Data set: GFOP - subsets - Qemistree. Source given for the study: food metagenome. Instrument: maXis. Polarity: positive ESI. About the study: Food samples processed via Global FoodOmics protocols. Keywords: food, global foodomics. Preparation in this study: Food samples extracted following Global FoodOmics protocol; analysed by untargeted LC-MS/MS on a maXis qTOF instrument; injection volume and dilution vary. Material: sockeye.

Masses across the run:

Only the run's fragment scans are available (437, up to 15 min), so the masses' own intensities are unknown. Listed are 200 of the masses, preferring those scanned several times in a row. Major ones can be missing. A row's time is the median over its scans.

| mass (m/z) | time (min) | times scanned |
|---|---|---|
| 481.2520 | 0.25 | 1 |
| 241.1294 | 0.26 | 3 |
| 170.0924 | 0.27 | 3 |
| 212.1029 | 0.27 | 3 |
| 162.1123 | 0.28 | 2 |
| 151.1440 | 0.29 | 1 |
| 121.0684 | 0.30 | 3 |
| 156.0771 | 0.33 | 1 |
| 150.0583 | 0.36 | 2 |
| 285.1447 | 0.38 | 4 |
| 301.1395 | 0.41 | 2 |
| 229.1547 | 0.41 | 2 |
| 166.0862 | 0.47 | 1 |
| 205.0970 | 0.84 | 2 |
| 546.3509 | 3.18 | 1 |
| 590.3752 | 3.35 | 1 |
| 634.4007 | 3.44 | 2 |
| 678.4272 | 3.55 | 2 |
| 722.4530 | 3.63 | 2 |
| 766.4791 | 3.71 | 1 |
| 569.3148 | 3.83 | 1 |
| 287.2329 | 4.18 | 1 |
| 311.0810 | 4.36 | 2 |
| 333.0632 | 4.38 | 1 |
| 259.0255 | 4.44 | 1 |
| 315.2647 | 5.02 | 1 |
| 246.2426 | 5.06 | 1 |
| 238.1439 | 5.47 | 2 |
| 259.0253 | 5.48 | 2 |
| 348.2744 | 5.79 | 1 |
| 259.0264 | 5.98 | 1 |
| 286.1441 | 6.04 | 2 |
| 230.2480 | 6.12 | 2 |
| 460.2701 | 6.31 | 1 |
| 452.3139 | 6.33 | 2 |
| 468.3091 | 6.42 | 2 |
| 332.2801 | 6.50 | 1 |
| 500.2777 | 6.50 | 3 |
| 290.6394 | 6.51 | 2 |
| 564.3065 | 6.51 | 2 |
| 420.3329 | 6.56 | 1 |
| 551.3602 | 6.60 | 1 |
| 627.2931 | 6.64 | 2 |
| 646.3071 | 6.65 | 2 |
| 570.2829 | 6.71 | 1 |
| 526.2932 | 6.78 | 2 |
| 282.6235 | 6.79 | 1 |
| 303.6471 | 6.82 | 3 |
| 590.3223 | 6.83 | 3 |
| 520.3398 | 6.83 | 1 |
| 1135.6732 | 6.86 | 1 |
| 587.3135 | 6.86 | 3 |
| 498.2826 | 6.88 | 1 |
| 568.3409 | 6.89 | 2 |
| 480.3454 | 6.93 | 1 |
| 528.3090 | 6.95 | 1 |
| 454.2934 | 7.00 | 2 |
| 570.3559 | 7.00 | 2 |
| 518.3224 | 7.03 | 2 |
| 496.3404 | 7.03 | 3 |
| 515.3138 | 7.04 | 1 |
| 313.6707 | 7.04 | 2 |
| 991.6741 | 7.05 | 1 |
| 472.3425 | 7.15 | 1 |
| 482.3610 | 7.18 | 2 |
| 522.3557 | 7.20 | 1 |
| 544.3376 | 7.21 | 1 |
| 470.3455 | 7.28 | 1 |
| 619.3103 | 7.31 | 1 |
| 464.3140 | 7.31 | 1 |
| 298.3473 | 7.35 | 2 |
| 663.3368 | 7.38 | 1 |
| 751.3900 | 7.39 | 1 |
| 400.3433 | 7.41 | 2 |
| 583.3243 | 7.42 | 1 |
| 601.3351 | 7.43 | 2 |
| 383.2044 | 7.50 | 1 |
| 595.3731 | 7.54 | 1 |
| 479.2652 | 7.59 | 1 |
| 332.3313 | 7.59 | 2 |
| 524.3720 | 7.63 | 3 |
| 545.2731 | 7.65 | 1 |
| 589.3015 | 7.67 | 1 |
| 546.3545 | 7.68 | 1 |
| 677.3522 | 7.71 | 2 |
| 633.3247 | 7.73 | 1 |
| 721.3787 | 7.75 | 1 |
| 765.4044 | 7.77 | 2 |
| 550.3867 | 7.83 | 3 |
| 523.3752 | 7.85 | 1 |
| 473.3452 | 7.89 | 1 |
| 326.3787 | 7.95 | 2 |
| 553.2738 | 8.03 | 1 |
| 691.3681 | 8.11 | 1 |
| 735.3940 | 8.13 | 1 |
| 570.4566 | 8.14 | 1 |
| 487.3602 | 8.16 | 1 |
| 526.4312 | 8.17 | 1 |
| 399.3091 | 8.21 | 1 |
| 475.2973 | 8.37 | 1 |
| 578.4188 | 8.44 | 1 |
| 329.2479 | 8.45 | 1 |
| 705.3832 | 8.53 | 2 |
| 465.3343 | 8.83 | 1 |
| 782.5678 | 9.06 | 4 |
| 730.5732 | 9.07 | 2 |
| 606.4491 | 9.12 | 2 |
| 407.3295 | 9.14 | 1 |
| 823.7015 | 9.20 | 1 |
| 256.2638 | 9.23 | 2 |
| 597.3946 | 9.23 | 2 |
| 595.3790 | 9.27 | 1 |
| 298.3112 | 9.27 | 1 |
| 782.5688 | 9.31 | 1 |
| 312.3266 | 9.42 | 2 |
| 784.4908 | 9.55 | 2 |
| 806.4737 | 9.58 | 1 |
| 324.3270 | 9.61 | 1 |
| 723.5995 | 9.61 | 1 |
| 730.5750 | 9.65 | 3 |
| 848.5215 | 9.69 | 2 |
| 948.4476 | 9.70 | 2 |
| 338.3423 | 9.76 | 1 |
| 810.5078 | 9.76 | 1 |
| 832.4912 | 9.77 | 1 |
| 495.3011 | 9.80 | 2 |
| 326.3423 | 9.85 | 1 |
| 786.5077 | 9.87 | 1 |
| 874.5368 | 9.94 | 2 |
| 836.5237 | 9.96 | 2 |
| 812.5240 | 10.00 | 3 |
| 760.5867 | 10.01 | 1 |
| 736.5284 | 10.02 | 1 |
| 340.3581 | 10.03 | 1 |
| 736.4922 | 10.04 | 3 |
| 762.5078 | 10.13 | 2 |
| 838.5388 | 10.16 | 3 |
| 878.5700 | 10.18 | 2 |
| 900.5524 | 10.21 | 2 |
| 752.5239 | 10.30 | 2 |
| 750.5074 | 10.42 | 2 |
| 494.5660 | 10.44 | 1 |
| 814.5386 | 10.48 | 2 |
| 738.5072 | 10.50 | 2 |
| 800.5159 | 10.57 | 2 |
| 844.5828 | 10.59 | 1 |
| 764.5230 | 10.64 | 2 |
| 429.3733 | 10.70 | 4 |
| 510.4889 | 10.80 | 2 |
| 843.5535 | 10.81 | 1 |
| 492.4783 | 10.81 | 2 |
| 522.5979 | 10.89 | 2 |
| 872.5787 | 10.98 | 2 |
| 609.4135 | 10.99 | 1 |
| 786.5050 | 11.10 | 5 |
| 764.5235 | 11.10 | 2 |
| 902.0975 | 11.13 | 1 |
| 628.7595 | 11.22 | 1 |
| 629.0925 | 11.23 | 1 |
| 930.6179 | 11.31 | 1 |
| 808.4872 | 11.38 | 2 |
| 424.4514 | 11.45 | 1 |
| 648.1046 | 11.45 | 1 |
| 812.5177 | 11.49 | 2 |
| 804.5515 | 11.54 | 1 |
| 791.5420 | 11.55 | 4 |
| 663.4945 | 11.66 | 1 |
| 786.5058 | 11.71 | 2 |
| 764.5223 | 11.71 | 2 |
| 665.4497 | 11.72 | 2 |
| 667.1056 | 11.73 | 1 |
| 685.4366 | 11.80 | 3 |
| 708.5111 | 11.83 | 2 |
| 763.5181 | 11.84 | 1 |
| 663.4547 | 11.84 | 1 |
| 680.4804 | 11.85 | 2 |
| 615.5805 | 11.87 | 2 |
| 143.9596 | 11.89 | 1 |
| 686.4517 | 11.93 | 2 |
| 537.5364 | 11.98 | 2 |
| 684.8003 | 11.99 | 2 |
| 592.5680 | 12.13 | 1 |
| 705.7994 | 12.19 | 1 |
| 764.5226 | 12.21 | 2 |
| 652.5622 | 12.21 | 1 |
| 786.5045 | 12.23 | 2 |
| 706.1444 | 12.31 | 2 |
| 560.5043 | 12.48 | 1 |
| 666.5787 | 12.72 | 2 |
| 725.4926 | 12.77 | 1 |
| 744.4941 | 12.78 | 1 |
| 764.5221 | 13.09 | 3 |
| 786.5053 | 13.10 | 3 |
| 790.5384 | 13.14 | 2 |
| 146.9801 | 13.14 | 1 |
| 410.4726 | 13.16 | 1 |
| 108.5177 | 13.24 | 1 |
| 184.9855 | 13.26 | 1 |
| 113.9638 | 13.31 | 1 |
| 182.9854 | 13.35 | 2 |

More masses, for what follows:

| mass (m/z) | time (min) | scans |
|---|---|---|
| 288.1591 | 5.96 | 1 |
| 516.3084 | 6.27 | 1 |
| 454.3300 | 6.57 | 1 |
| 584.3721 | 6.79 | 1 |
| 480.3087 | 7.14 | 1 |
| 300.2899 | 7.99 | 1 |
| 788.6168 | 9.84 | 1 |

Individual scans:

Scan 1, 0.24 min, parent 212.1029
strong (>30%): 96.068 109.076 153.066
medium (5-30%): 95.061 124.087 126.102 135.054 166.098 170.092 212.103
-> [M+H]+ of C9H13N3O3, probably N-Acetyl-3-methylhistidine, CC(=O)NC(Cc1cncn1C)C(=O)O. (p = 0.78).
Peaks: 212.103 = precursor | 170.092 = C7H12N3O2+ | 166.098 = C8H12N3O+ | 153.066 = C7H9N2O2+ | 126.102 = C6H12N3+ | 124.087 = C6H10N3+ | 109.076 = C6H9N2+ | 95.061 = C5H7N2+
Possible structures for C9H13N3O3 [M+H]+ (probability): N-Acetyl-3-methylhistidine, CC(=O)NC(Cc1cncn1C)C(=O)O (0.78) | N-Acetyl-1-methyl-histidine, CC(=O)NC(Cc1cn(C)cn1)C(=O)O (0.03) | other (0.19)

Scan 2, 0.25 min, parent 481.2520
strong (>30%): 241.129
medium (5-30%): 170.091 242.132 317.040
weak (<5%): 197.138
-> [2M+H]+ of C10H16N4O3, probably Anserine, Cn1cncc1CC(NC(=O)CCN)C(=O)O. This ion alone may not settle the call. (p = 0.82).
Peaks: 241.129 = C10H17N4O3+

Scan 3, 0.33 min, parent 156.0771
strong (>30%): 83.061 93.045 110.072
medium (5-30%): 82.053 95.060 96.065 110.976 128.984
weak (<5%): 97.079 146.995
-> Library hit: histidine; C6H9N3O2; [M+H]+; NC(Cc1cnc[nH]1)C(=O)O.
Peaks: 110.072 = C5H8N3+ histidine immonium | 95.060 = C5H7N2+ | 93.045 = C5H5N2+ | 83.061 = C4H7N2+

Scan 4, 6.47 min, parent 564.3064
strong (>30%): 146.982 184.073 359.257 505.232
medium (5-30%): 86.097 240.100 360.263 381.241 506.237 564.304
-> Likely the lipid LPC 20:5 (C28H48NO7P, [M+Na]+). (p = 0.83).
Peaks: 564.304 = precursor | 505.232 = C25H39NaO7P+ | 146.982 = C2H5NaO4P+ | 86.097 = C5H12N+

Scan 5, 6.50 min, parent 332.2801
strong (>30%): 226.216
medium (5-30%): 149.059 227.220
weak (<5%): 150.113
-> Likely N-[2-[2-(2-hydroxyethoxy)ethoxy]ethyl]dodecanamide, CCCCCCCCCCCC(=O)NCCOCCOCCO or a close isomer (C18H37NO4, [M+H]+). (p = 0.75).
Peaks: 226.216 = C14H28NO+ | 150.113 = C6H16NO3+

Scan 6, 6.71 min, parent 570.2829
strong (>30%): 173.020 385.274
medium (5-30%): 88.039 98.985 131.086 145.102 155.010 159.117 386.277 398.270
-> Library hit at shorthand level: LPS 22:6 | C28H44NO9P | [M+H]+.
Peaks: 398.270 = C25H36NO3+ | 385.274 = C25H37O3+ | 173.020 = C3H10O6P+ | 159.117 = C12H15+ | 155.010 = C3H8O5P+ | 145.102 = C11H13+ | 131.086 = C10H11+ | 98.985 = H4O4P+

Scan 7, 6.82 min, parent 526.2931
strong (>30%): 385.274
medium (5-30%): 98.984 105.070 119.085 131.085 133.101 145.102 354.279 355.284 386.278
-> Fragments are those of a lysophosphatidylethanolamine. Mass fits LPE 22:6, C27H44NO7P, as [M+H]+. Double-bond position and branching are not determined.
Peaks: 385.274 = C25H37O3+ | 354.279 = C24H36NO+ | 145.102 = C11H13+ | 133.101 = C10H13+ | 131.085 = C10H11+ | 119.085 = C9H11+ | 105.070 = C8H9+ | 98.984 = H4O4P+

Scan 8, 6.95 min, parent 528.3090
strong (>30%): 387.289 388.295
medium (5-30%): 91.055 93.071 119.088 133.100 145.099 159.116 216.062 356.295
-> Fragments are those of a lysophosphatidylethanolamine. Mass fits LPE 22:5, C27H46NO7P, as [M+H]+.
Peaks: 387.289 = C25H39O3+ | 356.295 = C24H38NO+ | 91.055 = C7H7+

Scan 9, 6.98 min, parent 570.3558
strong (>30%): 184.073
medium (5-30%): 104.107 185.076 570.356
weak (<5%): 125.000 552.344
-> Fragments are those of a lysophosphatidylcholine. Mass fits LPC 22:5, C30H52NO7P, as [M+H]+.
Peaks: 570.356 = precursor | 552.344 = C30H51NO6P+ | 184.073 = C5H15NO4P+ | 125.000 = C2H6O4P+ | 104.107 = C5H14NO+

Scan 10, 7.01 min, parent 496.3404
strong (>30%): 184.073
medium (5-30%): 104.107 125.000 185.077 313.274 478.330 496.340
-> Lipid: LPC 16:0 (C24H50NO7P, [M+H]+).
Peaks: 496.340 = precursor | 478.330 = C24H49NO6P+ | 313.274 = C19H37O3+ | 184.073 = C5H15NO4P+ | 125.000 = C2H6O4P+ | 104.107 = C5H14NO+

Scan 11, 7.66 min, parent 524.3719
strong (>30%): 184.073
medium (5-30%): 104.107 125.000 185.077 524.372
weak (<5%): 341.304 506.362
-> Fragments are those of a lysophosphatidylcholine. Mass fits LPC 18:0, C26H54NO7P, as [M+H]+.
Peaks: 524.372 = precursor | 506.362 = C26H53NO6P+ | 184.073 = C5H15NO4P+ | 125.000 = C2H6O4P+ | 104.107 = C5H14NO+

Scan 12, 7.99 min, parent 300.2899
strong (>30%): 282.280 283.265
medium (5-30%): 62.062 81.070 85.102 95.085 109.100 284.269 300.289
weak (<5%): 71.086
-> Likely Palmitoylethanolamide, CCCCCCCCCCCCCCCC(=O)NCCO or a close isomer (C18H37NO2, [M+H]+). (p = 0.74). Class: Organonitrogen compounds.
Peaks: 300.289 = precursor | 282.280 = C18H36NO+ | 95.085 = C7H11+ | 85.102 = C6H13+ | 81.070 = C6H9+ | 71.086 = C5H11+

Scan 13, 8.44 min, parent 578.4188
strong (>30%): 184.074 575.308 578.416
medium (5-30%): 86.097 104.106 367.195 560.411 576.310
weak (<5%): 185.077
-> Lipid: LPC 22:1 (C30H60NO7P, [M+H]+).
Peaks: 578.416 = precursor | 184.074 = C5H15NO4P+ | 104.106 = C5H14NO+ | 86.097 = C5H12N+

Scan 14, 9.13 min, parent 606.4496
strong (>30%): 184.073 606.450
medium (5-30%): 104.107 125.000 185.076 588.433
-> Lipid: LPC 24:1 (C32H64NO7P, [M+H]+).
Peaks: 606.450 = precursor | 184.073 = C5H15NO4P+ | 125.000 = C2H6O4P+ | 104.107 = C5H14NO+

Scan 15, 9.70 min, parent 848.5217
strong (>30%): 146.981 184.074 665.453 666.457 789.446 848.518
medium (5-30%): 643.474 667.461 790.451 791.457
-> Likely the lipid PC 40:10 (C48H76NO8P, [M+Na]+). (p = 0.74).
Peaks: 848.518 = precursor | 789.446 = C45H67NaO8P+ | 643.474 = C43H63O4+ | 146.981 = C2H5NaO4P+

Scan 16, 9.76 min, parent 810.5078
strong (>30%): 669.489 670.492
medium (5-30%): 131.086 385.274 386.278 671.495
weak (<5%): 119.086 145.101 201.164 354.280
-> Fragments are those of a phosphatidylethanolamine. Mass fits PE 42:11, C47H72NO8P, as [M+H]+.
Peaks: 669.489 = C45H65O4+ | 385.274 = C25H37O3+ | 354.280 = C24H36NO+ | 201.164 = C15H21+ | 145.101 = C11H13+ | 131.086 = C10H11+ | 119.086 = C9H11+

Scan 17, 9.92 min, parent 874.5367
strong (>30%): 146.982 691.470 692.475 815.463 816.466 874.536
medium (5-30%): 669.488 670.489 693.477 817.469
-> [M+Na]+ of PC 42:11, C50H78NO8P. (p = 0.97).
Peaks: 874.536 = precursor | 815.463 = C47H69NaO8P+ | 146.982 = C2H5NaO4P+

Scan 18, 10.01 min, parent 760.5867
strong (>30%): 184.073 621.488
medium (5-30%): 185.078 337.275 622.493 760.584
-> Lipid: PC 34:1 (C42H82NO8P, [M+H]+).
Peaks: 760.584 = precursor | 621.488 = C34H70O7P+ | 337.275 = C21H37O3+ | 184.073 = C5H15NO4P+

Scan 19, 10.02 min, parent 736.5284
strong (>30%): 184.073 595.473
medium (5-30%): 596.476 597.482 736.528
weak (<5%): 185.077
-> Level 3: PC O-34:6 | C42H74NO7P | [M+H]+.
Peaks: 736.528 = precursor | 595.473 = C39H63O4+ | 184.073 = C5H15NO4P+

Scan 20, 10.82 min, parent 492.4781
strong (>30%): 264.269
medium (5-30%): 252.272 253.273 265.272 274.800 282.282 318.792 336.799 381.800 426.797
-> The fragments point to ceramide: Cer 18:1;O2/14:0, C32H63NO3, [M+H-H2O]+.
Peaks: 264.269 = C18H34N+

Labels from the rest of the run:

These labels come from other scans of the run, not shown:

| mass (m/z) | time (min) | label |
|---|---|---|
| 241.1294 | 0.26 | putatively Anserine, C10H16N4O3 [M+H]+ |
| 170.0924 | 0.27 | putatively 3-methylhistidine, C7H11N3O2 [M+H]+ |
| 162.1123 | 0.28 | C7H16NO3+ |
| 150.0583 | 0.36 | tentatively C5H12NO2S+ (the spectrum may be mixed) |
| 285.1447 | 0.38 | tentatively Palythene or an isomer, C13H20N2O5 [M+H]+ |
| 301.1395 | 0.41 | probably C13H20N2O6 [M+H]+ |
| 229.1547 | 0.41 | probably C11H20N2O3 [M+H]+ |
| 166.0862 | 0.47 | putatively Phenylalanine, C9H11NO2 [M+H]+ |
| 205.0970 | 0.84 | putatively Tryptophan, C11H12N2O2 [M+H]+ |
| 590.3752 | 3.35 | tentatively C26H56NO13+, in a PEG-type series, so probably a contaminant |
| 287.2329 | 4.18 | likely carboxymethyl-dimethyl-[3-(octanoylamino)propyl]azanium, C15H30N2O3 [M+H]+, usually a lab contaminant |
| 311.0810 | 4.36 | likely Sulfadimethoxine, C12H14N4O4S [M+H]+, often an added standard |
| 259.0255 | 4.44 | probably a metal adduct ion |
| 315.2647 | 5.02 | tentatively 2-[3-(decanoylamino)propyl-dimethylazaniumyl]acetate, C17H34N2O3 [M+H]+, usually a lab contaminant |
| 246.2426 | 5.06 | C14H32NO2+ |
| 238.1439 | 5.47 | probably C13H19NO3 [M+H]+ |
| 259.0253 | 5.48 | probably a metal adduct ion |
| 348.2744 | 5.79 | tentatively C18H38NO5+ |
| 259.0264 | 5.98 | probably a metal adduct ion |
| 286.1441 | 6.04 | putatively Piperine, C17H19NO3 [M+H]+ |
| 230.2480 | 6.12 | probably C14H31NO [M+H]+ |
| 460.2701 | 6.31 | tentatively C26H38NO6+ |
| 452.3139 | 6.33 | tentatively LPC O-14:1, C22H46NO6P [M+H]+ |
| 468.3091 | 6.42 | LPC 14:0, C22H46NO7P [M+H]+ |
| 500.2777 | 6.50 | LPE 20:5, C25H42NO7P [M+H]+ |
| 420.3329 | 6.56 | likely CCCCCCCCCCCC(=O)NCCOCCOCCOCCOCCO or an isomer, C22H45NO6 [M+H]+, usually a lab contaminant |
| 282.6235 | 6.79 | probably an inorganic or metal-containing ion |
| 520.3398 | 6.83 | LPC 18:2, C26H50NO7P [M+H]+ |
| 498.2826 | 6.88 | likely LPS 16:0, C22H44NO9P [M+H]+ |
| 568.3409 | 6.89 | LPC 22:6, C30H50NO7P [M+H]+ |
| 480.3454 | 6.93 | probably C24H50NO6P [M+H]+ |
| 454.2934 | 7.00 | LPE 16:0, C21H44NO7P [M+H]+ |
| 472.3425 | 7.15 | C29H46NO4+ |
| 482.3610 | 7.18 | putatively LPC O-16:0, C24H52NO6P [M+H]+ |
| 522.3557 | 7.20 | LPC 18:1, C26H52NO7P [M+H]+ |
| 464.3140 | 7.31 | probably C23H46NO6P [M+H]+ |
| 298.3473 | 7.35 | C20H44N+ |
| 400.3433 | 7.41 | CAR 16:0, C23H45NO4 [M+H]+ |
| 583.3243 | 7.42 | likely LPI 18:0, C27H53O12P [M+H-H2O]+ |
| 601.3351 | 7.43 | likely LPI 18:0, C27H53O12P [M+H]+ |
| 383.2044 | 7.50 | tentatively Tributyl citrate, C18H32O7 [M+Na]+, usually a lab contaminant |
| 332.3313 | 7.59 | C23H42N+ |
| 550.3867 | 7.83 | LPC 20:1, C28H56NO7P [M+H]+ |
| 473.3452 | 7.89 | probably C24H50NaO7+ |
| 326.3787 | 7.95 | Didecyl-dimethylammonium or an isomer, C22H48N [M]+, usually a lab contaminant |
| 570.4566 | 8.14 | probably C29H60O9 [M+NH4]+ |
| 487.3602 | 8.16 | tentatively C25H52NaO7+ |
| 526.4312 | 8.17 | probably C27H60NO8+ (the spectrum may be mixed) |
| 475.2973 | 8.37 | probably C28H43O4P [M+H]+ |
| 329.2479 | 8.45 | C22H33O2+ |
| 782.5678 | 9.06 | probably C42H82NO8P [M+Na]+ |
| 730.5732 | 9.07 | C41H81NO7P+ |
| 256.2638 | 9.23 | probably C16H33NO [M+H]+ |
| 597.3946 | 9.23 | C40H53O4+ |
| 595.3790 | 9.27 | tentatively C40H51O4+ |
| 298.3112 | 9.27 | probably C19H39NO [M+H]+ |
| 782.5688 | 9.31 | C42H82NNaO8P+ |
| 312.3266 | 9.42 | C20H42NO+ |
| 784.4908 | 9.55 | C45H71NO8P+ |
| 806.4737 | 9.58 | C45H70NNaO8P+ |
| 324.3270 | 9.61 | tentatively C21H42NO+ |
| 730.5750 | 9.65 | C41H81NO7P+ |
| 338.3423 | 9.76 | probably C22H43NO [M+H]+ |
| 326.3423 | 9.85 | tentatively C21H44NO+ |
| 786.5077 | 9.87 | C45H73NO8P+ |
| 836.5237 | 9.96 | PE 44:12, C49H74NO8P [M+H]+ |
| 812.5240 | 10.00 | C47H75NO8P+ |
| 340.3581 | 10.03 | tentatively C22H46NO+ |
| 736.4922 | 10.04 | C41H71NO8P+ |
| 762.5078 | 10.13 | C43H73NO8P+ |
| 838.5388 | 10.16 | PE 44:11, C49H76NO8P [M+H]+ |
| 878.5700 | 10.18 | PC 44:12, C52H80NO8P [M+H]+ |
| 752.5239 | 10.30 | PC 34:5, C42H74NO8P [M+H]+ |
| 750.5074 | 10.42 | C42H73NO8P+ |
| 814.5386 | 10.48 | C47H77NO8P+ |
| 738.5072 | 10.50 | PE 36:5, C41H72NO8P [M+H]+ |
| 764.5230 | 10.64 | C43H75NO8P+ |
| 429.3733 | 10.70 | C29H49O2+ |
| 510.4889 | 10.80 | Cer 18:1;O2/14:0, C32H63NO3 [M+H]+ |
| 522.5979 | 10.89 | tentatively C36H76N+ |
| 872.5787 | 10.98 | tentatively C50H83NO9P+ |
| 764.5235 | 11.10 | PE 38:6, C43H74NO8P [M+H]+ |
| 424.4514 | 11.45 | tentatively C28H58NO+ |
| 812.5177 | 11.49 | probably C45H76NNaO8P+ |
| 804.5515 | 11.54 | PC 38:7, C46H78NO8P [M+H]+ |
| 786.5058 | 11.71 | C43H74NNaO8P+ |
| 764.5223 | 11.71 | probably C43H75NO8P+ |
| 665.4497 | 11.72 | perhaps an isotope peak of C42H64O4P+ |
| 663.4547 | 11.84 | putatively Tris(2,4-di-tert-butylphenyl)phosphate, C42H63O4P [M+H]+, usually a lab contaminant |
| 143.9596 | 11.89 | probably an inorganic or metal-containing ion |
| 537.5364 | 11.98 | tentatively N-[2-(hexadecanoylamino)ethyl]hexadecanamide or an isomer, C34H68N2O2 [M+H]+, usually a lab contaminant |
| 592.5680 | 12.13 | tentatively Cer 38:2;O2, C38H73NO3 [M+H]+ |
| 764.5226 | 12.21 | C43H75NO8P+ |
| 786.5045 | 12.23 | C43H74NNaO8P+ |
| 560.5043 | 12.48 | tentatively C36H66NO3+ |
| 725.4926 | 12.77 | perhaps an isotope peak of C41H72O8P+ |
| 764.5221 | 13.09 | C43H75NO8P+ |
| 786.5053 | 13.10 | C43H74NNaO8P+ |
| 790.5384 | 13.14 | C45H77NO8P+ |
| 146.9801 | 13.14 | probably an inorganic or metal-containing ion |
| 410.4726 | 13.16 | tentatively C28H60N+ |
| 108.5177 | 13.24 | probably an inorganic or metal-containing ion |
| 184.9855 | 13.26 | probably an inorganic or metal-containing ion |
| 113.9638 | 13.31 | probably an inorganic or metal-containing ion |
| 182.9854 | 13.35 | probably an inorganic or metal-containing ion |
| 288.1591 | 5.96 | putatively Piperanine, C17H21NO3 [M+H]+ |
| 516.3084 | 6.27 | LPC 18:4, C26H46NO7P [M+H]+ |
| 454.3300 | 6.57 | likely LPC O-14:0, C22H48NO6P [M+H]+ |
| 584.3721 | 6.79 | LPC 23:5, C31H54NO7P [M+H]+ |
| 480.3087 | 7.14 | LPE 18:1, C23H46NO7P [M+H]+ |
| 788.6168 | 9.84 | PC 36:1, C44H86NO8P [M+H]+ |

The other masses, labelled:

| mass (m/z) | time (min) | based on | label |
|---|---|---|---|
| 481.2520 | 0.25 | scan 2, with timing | probably [2M+H]+ of the molecule that gives 241.1294 (putatively Anserine) |
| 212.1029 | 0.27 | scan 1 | likely N-Acetyl-3-methylhistidine, C9H13N3O3 [M+H]+ |
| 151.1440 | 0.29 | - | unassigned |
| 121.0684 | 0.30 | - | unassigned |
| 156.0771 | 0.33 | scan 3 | putatively histidine, C6H9N3O2 [M+H]+ |
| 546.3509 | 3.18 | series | probably an ethoxylated polymer, one of a series with steps of C2H4O |
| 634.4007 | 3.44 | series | probably an ethoxylated polymer, one of a series with steps of C2H4O |
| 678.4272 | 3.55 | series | probably an ethoxylated polymer, one of a series with steps of C2H4O |
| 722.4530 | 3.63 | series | probably an ethoxylated polymer, one of a series with steps of C2H4O |
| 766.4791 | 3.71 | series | probably an ethoxylated polymer, one of a series with steps of C2H4O |
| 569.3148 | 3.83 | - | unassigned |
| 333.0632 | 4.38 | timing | probably [M+Na]+ of the molecule that gives 311.0810 (likely Sulfadimethoxine), often an added standard |
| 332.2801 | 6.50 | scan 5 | likely N-[2-[2-(2-hydroxyethoxy)ethoxy]ethyl]dodecanamide or an isomer, C18H37NO4 [M+H]+, usually a lab contaminant |
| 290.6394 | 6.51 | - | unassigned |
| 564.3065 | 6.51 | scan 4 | likely LPC 20:5, C28H48NO7P [M+Na]+ |
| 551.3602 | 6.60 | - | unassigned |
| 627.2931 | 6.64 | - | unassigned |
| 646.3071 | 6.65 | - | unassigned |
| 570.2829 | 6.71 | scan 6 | putatively LPS 22:6, C28H44NO9P [M+H]+ |
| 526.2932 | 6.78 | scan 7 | LPE 22:6, C27H44NO7P [M+H]+ |
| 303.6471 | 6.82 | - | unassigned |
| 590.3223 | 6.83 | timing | probably [M+Na]+ of the molecule that gives 568.3409 (LPC 22:6) |
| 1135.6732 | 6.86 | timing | probably [2M+H]+ of the molecule that gives 568.3409 (LPC 22:6) |
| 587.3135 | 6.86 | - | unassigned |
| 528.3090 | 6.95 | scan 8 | LPE 22:5, C27H46NO7P [M+H]+ |
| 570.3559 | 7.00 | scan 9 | LPC 22:5, C30H52NO7P [M+H]+ |
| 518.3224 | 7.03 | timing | probably [M+Na]+ of the molecule that gives 496.3404 (LPC 16:0) |
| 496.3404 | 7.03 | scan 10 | LPC 16:0, C24H50NO7P [M+H]+ |
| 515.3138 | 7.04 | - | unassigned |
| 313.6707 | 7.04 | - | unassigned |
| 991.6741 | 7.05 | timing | probably [2M+H]+ of the molecule that gives 496.3404 (LPC 16:0) |
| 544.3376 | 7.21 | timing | probably [M+Na]+ of the molecule that gives 522.3557 (LPC 18:1) |
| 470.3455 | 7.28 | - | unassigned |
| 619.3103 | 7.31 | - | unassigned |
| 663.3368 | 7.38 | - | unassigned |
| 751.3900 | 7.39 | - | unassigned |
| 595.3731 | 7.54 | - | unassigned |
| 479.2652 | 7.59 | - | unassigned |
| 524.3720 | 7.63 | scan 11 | LPC 18:0, C26H54NO7P [M+H]+ |
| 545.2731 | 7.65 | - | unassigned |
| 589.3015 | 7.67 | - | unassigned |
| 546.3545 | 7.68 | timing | probably [M+Na]+ of the molecule that gives 524.3720 (LPC 18:0) |
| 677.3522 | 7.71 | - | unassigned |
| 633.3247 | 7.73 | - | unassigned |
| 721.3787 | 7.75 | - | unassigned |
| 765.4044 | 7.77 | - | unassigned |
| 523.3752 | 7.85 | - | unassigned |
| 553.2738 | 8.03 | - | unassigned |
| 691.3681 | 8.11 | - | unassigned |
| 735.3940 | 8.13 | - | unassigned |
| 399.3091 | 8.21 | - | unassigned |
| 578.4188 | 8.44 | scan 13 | LPC 22:1, C30H60NO7P [M+H]+ |
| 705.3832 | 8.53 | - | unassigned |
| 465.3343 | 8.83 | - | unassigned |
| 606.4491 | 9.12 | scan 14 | LPC 24:1, C32H64NO7P [M+H]+ |
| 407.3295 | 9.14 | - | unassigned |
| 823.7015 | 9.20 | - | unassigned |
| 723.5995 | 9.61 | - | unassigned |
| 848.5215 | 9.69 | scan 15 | likely PC 40:10, C48H76NO8P [M+Na]+ |
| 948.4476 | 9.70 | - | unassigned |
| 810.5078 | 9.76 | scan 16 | PE 42:11, C47H72NO8P [M+H]+ |
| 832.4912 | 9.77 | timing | probably [M+Na]+ of the molecule that gives 810.5078 (PE 42:11) |
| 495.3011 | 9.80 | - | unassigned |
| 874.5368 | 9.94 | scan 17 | PC 42:11, C50H78NO8P [M+Na]+ |
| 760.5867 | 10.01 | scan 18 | PC 34:1, C42H82NO8P [M+H]+ |
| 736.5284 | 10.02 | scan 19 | PC O-34:6, C42H74NO7P [M+H]+ |
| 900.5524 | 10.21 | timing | probably [M+Na]+ of the molecule that gives 878.5700 (PC 44:12) |
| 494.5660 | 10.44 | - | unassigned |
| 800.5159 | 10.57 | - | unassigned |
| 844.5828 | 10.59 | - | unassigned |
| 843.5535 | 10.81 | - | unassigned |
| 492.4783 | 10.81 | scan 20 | Cer 18:1;O2/14:0, C32H63NO3 [M+H-H2O]+ |
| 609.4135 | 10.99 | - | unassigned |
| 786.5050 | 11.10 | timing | probably [M+Na]+ of the molecule that gives 764.5235 (PE 38:6) |
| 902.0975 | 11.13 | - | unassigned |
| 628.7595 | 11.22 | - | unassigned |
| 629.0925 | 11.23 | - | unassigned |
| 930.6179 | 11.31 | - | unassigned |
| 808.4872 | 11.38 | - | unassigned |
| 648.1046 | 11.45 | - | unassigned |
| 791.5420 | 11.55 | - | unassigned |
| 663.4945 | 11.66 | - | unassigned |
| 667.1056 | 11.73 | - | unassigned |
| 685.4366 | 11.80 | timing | probably [M+Na]+ of the molecule that gives 663.4547 (putatively Tris(2,4-di-tert-butylphenyl)phosphate), usually a lab contaminant |
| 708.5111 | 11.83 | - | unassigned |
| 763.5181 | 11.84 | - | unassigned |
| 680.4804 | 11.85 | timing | probably [M+NH4]+ of the molecule that gives 663.4547 (putatively Tris(2,4-di-tert-butylphenyl)phosphate), usually a lab contaminant |
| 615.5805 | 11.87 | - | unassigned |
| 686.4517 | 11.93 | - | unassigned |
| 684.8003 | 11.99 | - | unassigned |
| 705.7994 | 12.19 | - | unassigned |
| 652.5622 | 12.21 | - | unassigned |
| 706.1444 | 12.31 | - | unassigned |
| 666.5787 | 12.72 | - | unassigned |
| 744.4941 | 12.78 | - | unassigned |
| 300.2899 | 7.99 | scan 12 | likely Palmitoylethanolamide or an isomer, C18H37NO2 [M+H]+ |

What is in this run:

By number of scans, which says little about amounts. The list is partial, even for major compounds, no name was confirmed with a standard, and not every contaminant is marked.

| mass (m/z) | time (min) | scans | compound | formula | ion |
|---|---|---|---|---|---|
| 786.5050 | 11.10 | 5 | PE 38:6 | C43H74NO8P | probably [M+Na]+ |
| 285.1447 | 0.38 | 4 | tentatively Palythene or an isomer | C13H20N2O5 | [M+H]+ |
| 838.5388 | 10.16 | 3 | PE 44:11 | C49H76NO8P | [M+H]+ |
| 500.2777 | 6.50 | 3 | LPE 20:5 | C25H42NO7P | [M+H]+ |
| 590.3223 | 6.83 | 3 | LPC 22:6 | C30H50NO7P | probably [M+Na]+ |
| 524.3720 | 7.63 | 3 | LPC 18:0 | C26H54NO7P | [M+H]+ |
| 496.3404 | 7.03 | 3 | LPC 16:0 | C24H50NO7P | [M+H]+ |
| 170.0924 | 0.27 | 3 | putatively 3-methylhistidine | C7H11N3O2 | [M+H]+ |
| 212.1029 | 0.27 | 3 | likely N-Acetyl-3-methylhistidine | C9H13N3O3 | [M+H]+ |
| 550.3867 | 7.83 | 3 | LPC 20:1 | C28H56NO7P | [M+H]+ |
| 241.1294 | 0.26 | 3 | putatively Anserine | C10H16N4O3 | [M+H]+ |
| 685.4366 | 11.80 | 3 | putatively Tris(2,4-di-tert-butylphenyl)phosphate, usually a lab contaminant | C42H63O4P | probably [M+Na]+ |
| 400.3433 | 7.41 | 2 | CAR 16:0 | C23H45NO4 | [M+H]+ |
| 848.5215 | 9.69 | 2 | likely PC 40:10 | C48H76NO8P | [M+Na]+ |
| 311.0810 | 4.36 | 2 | likely Sulfadimethoxine, often an added standard | C12H14N4O4S | [M+H]+ |
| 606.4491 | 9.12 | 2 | LPC 24:1 | C32H64NO7P | [M+H]+ |
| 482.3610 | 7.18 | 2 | putatively LPC O-16:0 | C24H52NO6P | [M+H]+ |
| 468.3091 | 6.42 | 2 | LPC 14:0 | C22H46NO7P | [M+H]+ |
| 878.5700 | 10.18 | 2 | PC 44:12 | C52H80NO8P | [M+H]+ |
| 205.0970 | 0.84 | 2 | putatively Tryptophan | C11H12N2O2 | [M+H]+ |
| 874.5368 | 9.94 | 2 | PC 42:11 | C50H78NO8P | [M+Na]+ |
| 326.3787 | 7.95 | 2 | Didecyl-dimethylammonium or an isomer, usually a lab contaminant | C22H48N | [M]+ |
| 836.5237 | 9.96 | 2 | PE 44:12 | C49H74NO8P | [M+H]+ |
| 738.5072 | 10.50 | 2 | PE 36:5 | C41H72NO8P | [M+H]+ |
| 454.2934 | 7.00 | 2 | LPE 16:0 | C21H44NO7P | [M+H]+ |
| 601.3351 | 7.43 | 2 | likely LPI 18:0 | C27H53O12P | [M+H]+ |
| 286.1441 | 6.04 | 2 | putatively Piperine | C17H19NO3 | [M+H]+ |
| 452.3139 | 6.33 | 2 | tentatively LPC O-14:1 | C22H46NO6P | [M+H]+ |
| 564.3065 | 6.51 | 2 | likely LPC 20:5 | C28H48NO7P | [M+Na]+ |
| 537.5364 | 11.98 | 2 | tentatively N-[2-(hexadecanoylamino)ethyl]hexadecanamide or an isomer, usually a lab contaminant | C34H68N2O2 | [M+H]+ |
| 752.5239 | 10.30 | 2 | PC 34:5 | C42H74NO8P | [M+H]+ |
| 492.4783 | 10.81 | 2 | Cer 18:1;O2/14:0 | C32H63NO3 | [M+H-H2O]+ |
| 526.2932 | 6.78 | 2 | LPE 22:6 | C27H44NO7P | [M+H]+ |
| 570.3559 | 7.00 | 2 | LPC 22:5 | C30H52NO7P | [M+H]+ |
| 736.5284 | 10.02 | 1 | PC O-34:6 | C42H74NO7P | [M+H]+ |
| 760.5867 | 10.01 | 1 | PC 34:1 | C42H82NO8P | [M+H]+ |
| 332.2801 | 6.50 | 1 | likely N-[2-[2-(2-hydroxyethoxy)ethoxy]ethyl]dodecanamide or an isomer, usually a lab contaminant | C18H37NO4 | [M+H]+ |
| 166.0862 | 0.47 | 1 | putatively Phenylalanine | C9H11NO2 | [M+H]+ |
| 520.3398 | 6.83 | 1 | LPC 18:2 | C26H50NO7P | [M+H]+ |
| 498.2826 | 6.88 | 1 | likely LPS 16:0 | C22H44NO9P | [M+H]+ |
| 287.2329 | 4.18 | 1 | likely carboxymethyl-dimethyl-[3-(octanoylamino)propyl]azanium, usually a lab contaminant | C15H30N2O3 | [M+H]+ |
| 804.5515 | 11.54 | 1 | PC 38:7 | C46H78NO8P | [M+H]+ |
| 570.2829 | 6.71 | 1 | putatively LPS 22:6 | C28H44NO9P | [M+H]+ |
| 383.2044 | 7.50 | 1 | tentatively Tributyl citrate, usually a lab contaminant | C18H32O7 | [M+Na]+ |
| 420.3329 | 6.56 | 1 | likely CCCCCCCCCCCC(=O)NCCOCCOCCOCCOCCO or an isomer, usually a lab contaminant | C22H45NO6 | [M+H]+ |
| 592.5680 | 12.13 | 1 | tentatively Cer 38:2;O2 | C38H73NO3 | [M+H]+ |
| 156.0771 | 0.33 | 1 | putatively histidine | C6H9N3O2 | [M+H]+ |
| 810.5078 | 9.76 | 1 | PE 42:11 | C47H72NO8P | [M+H]+ |
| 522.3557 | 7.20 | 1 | LPC 18:1 | C26H52NO7P | [M+H]+ |
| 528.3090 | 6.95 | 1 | LPE 22:5 | C27H46NO7P | [M+H]+ |
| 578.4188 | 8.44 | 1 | LPC 22:1 | C30H60NO7P | [M+H]+ |
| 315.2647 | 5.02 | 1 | tentatively 2-[3-(decanoylamino)propyl-dimethylazaniumyl]acetate, usually a lab contaminant | C17H34N2O3 | [M+H]+ |
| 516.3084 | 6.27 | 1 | LPC 18:4 | C26H46NO7P | [M+H]+ |
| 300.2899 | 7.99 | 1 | likely Palmitoylethanolamide or an isomer | C18H37NO2 | [M+H]+ |
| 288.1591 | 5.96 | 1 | putatively Piperanine | C17H21NO3 | [M+H]+ |
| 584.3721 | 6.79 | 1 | LPC 23:5 | C31H54NO7P | [M+H]+ |
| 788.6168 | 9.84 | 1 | PC 36:1 | C44H86NO8P | [M+H]+ |
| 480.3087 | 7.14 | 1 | LPE 18:1 | C23H46NO7P | [M+H]+ |
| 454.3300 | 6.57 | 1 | likely LPC O-14:0 | C22H48NO6P | [M+H]+ |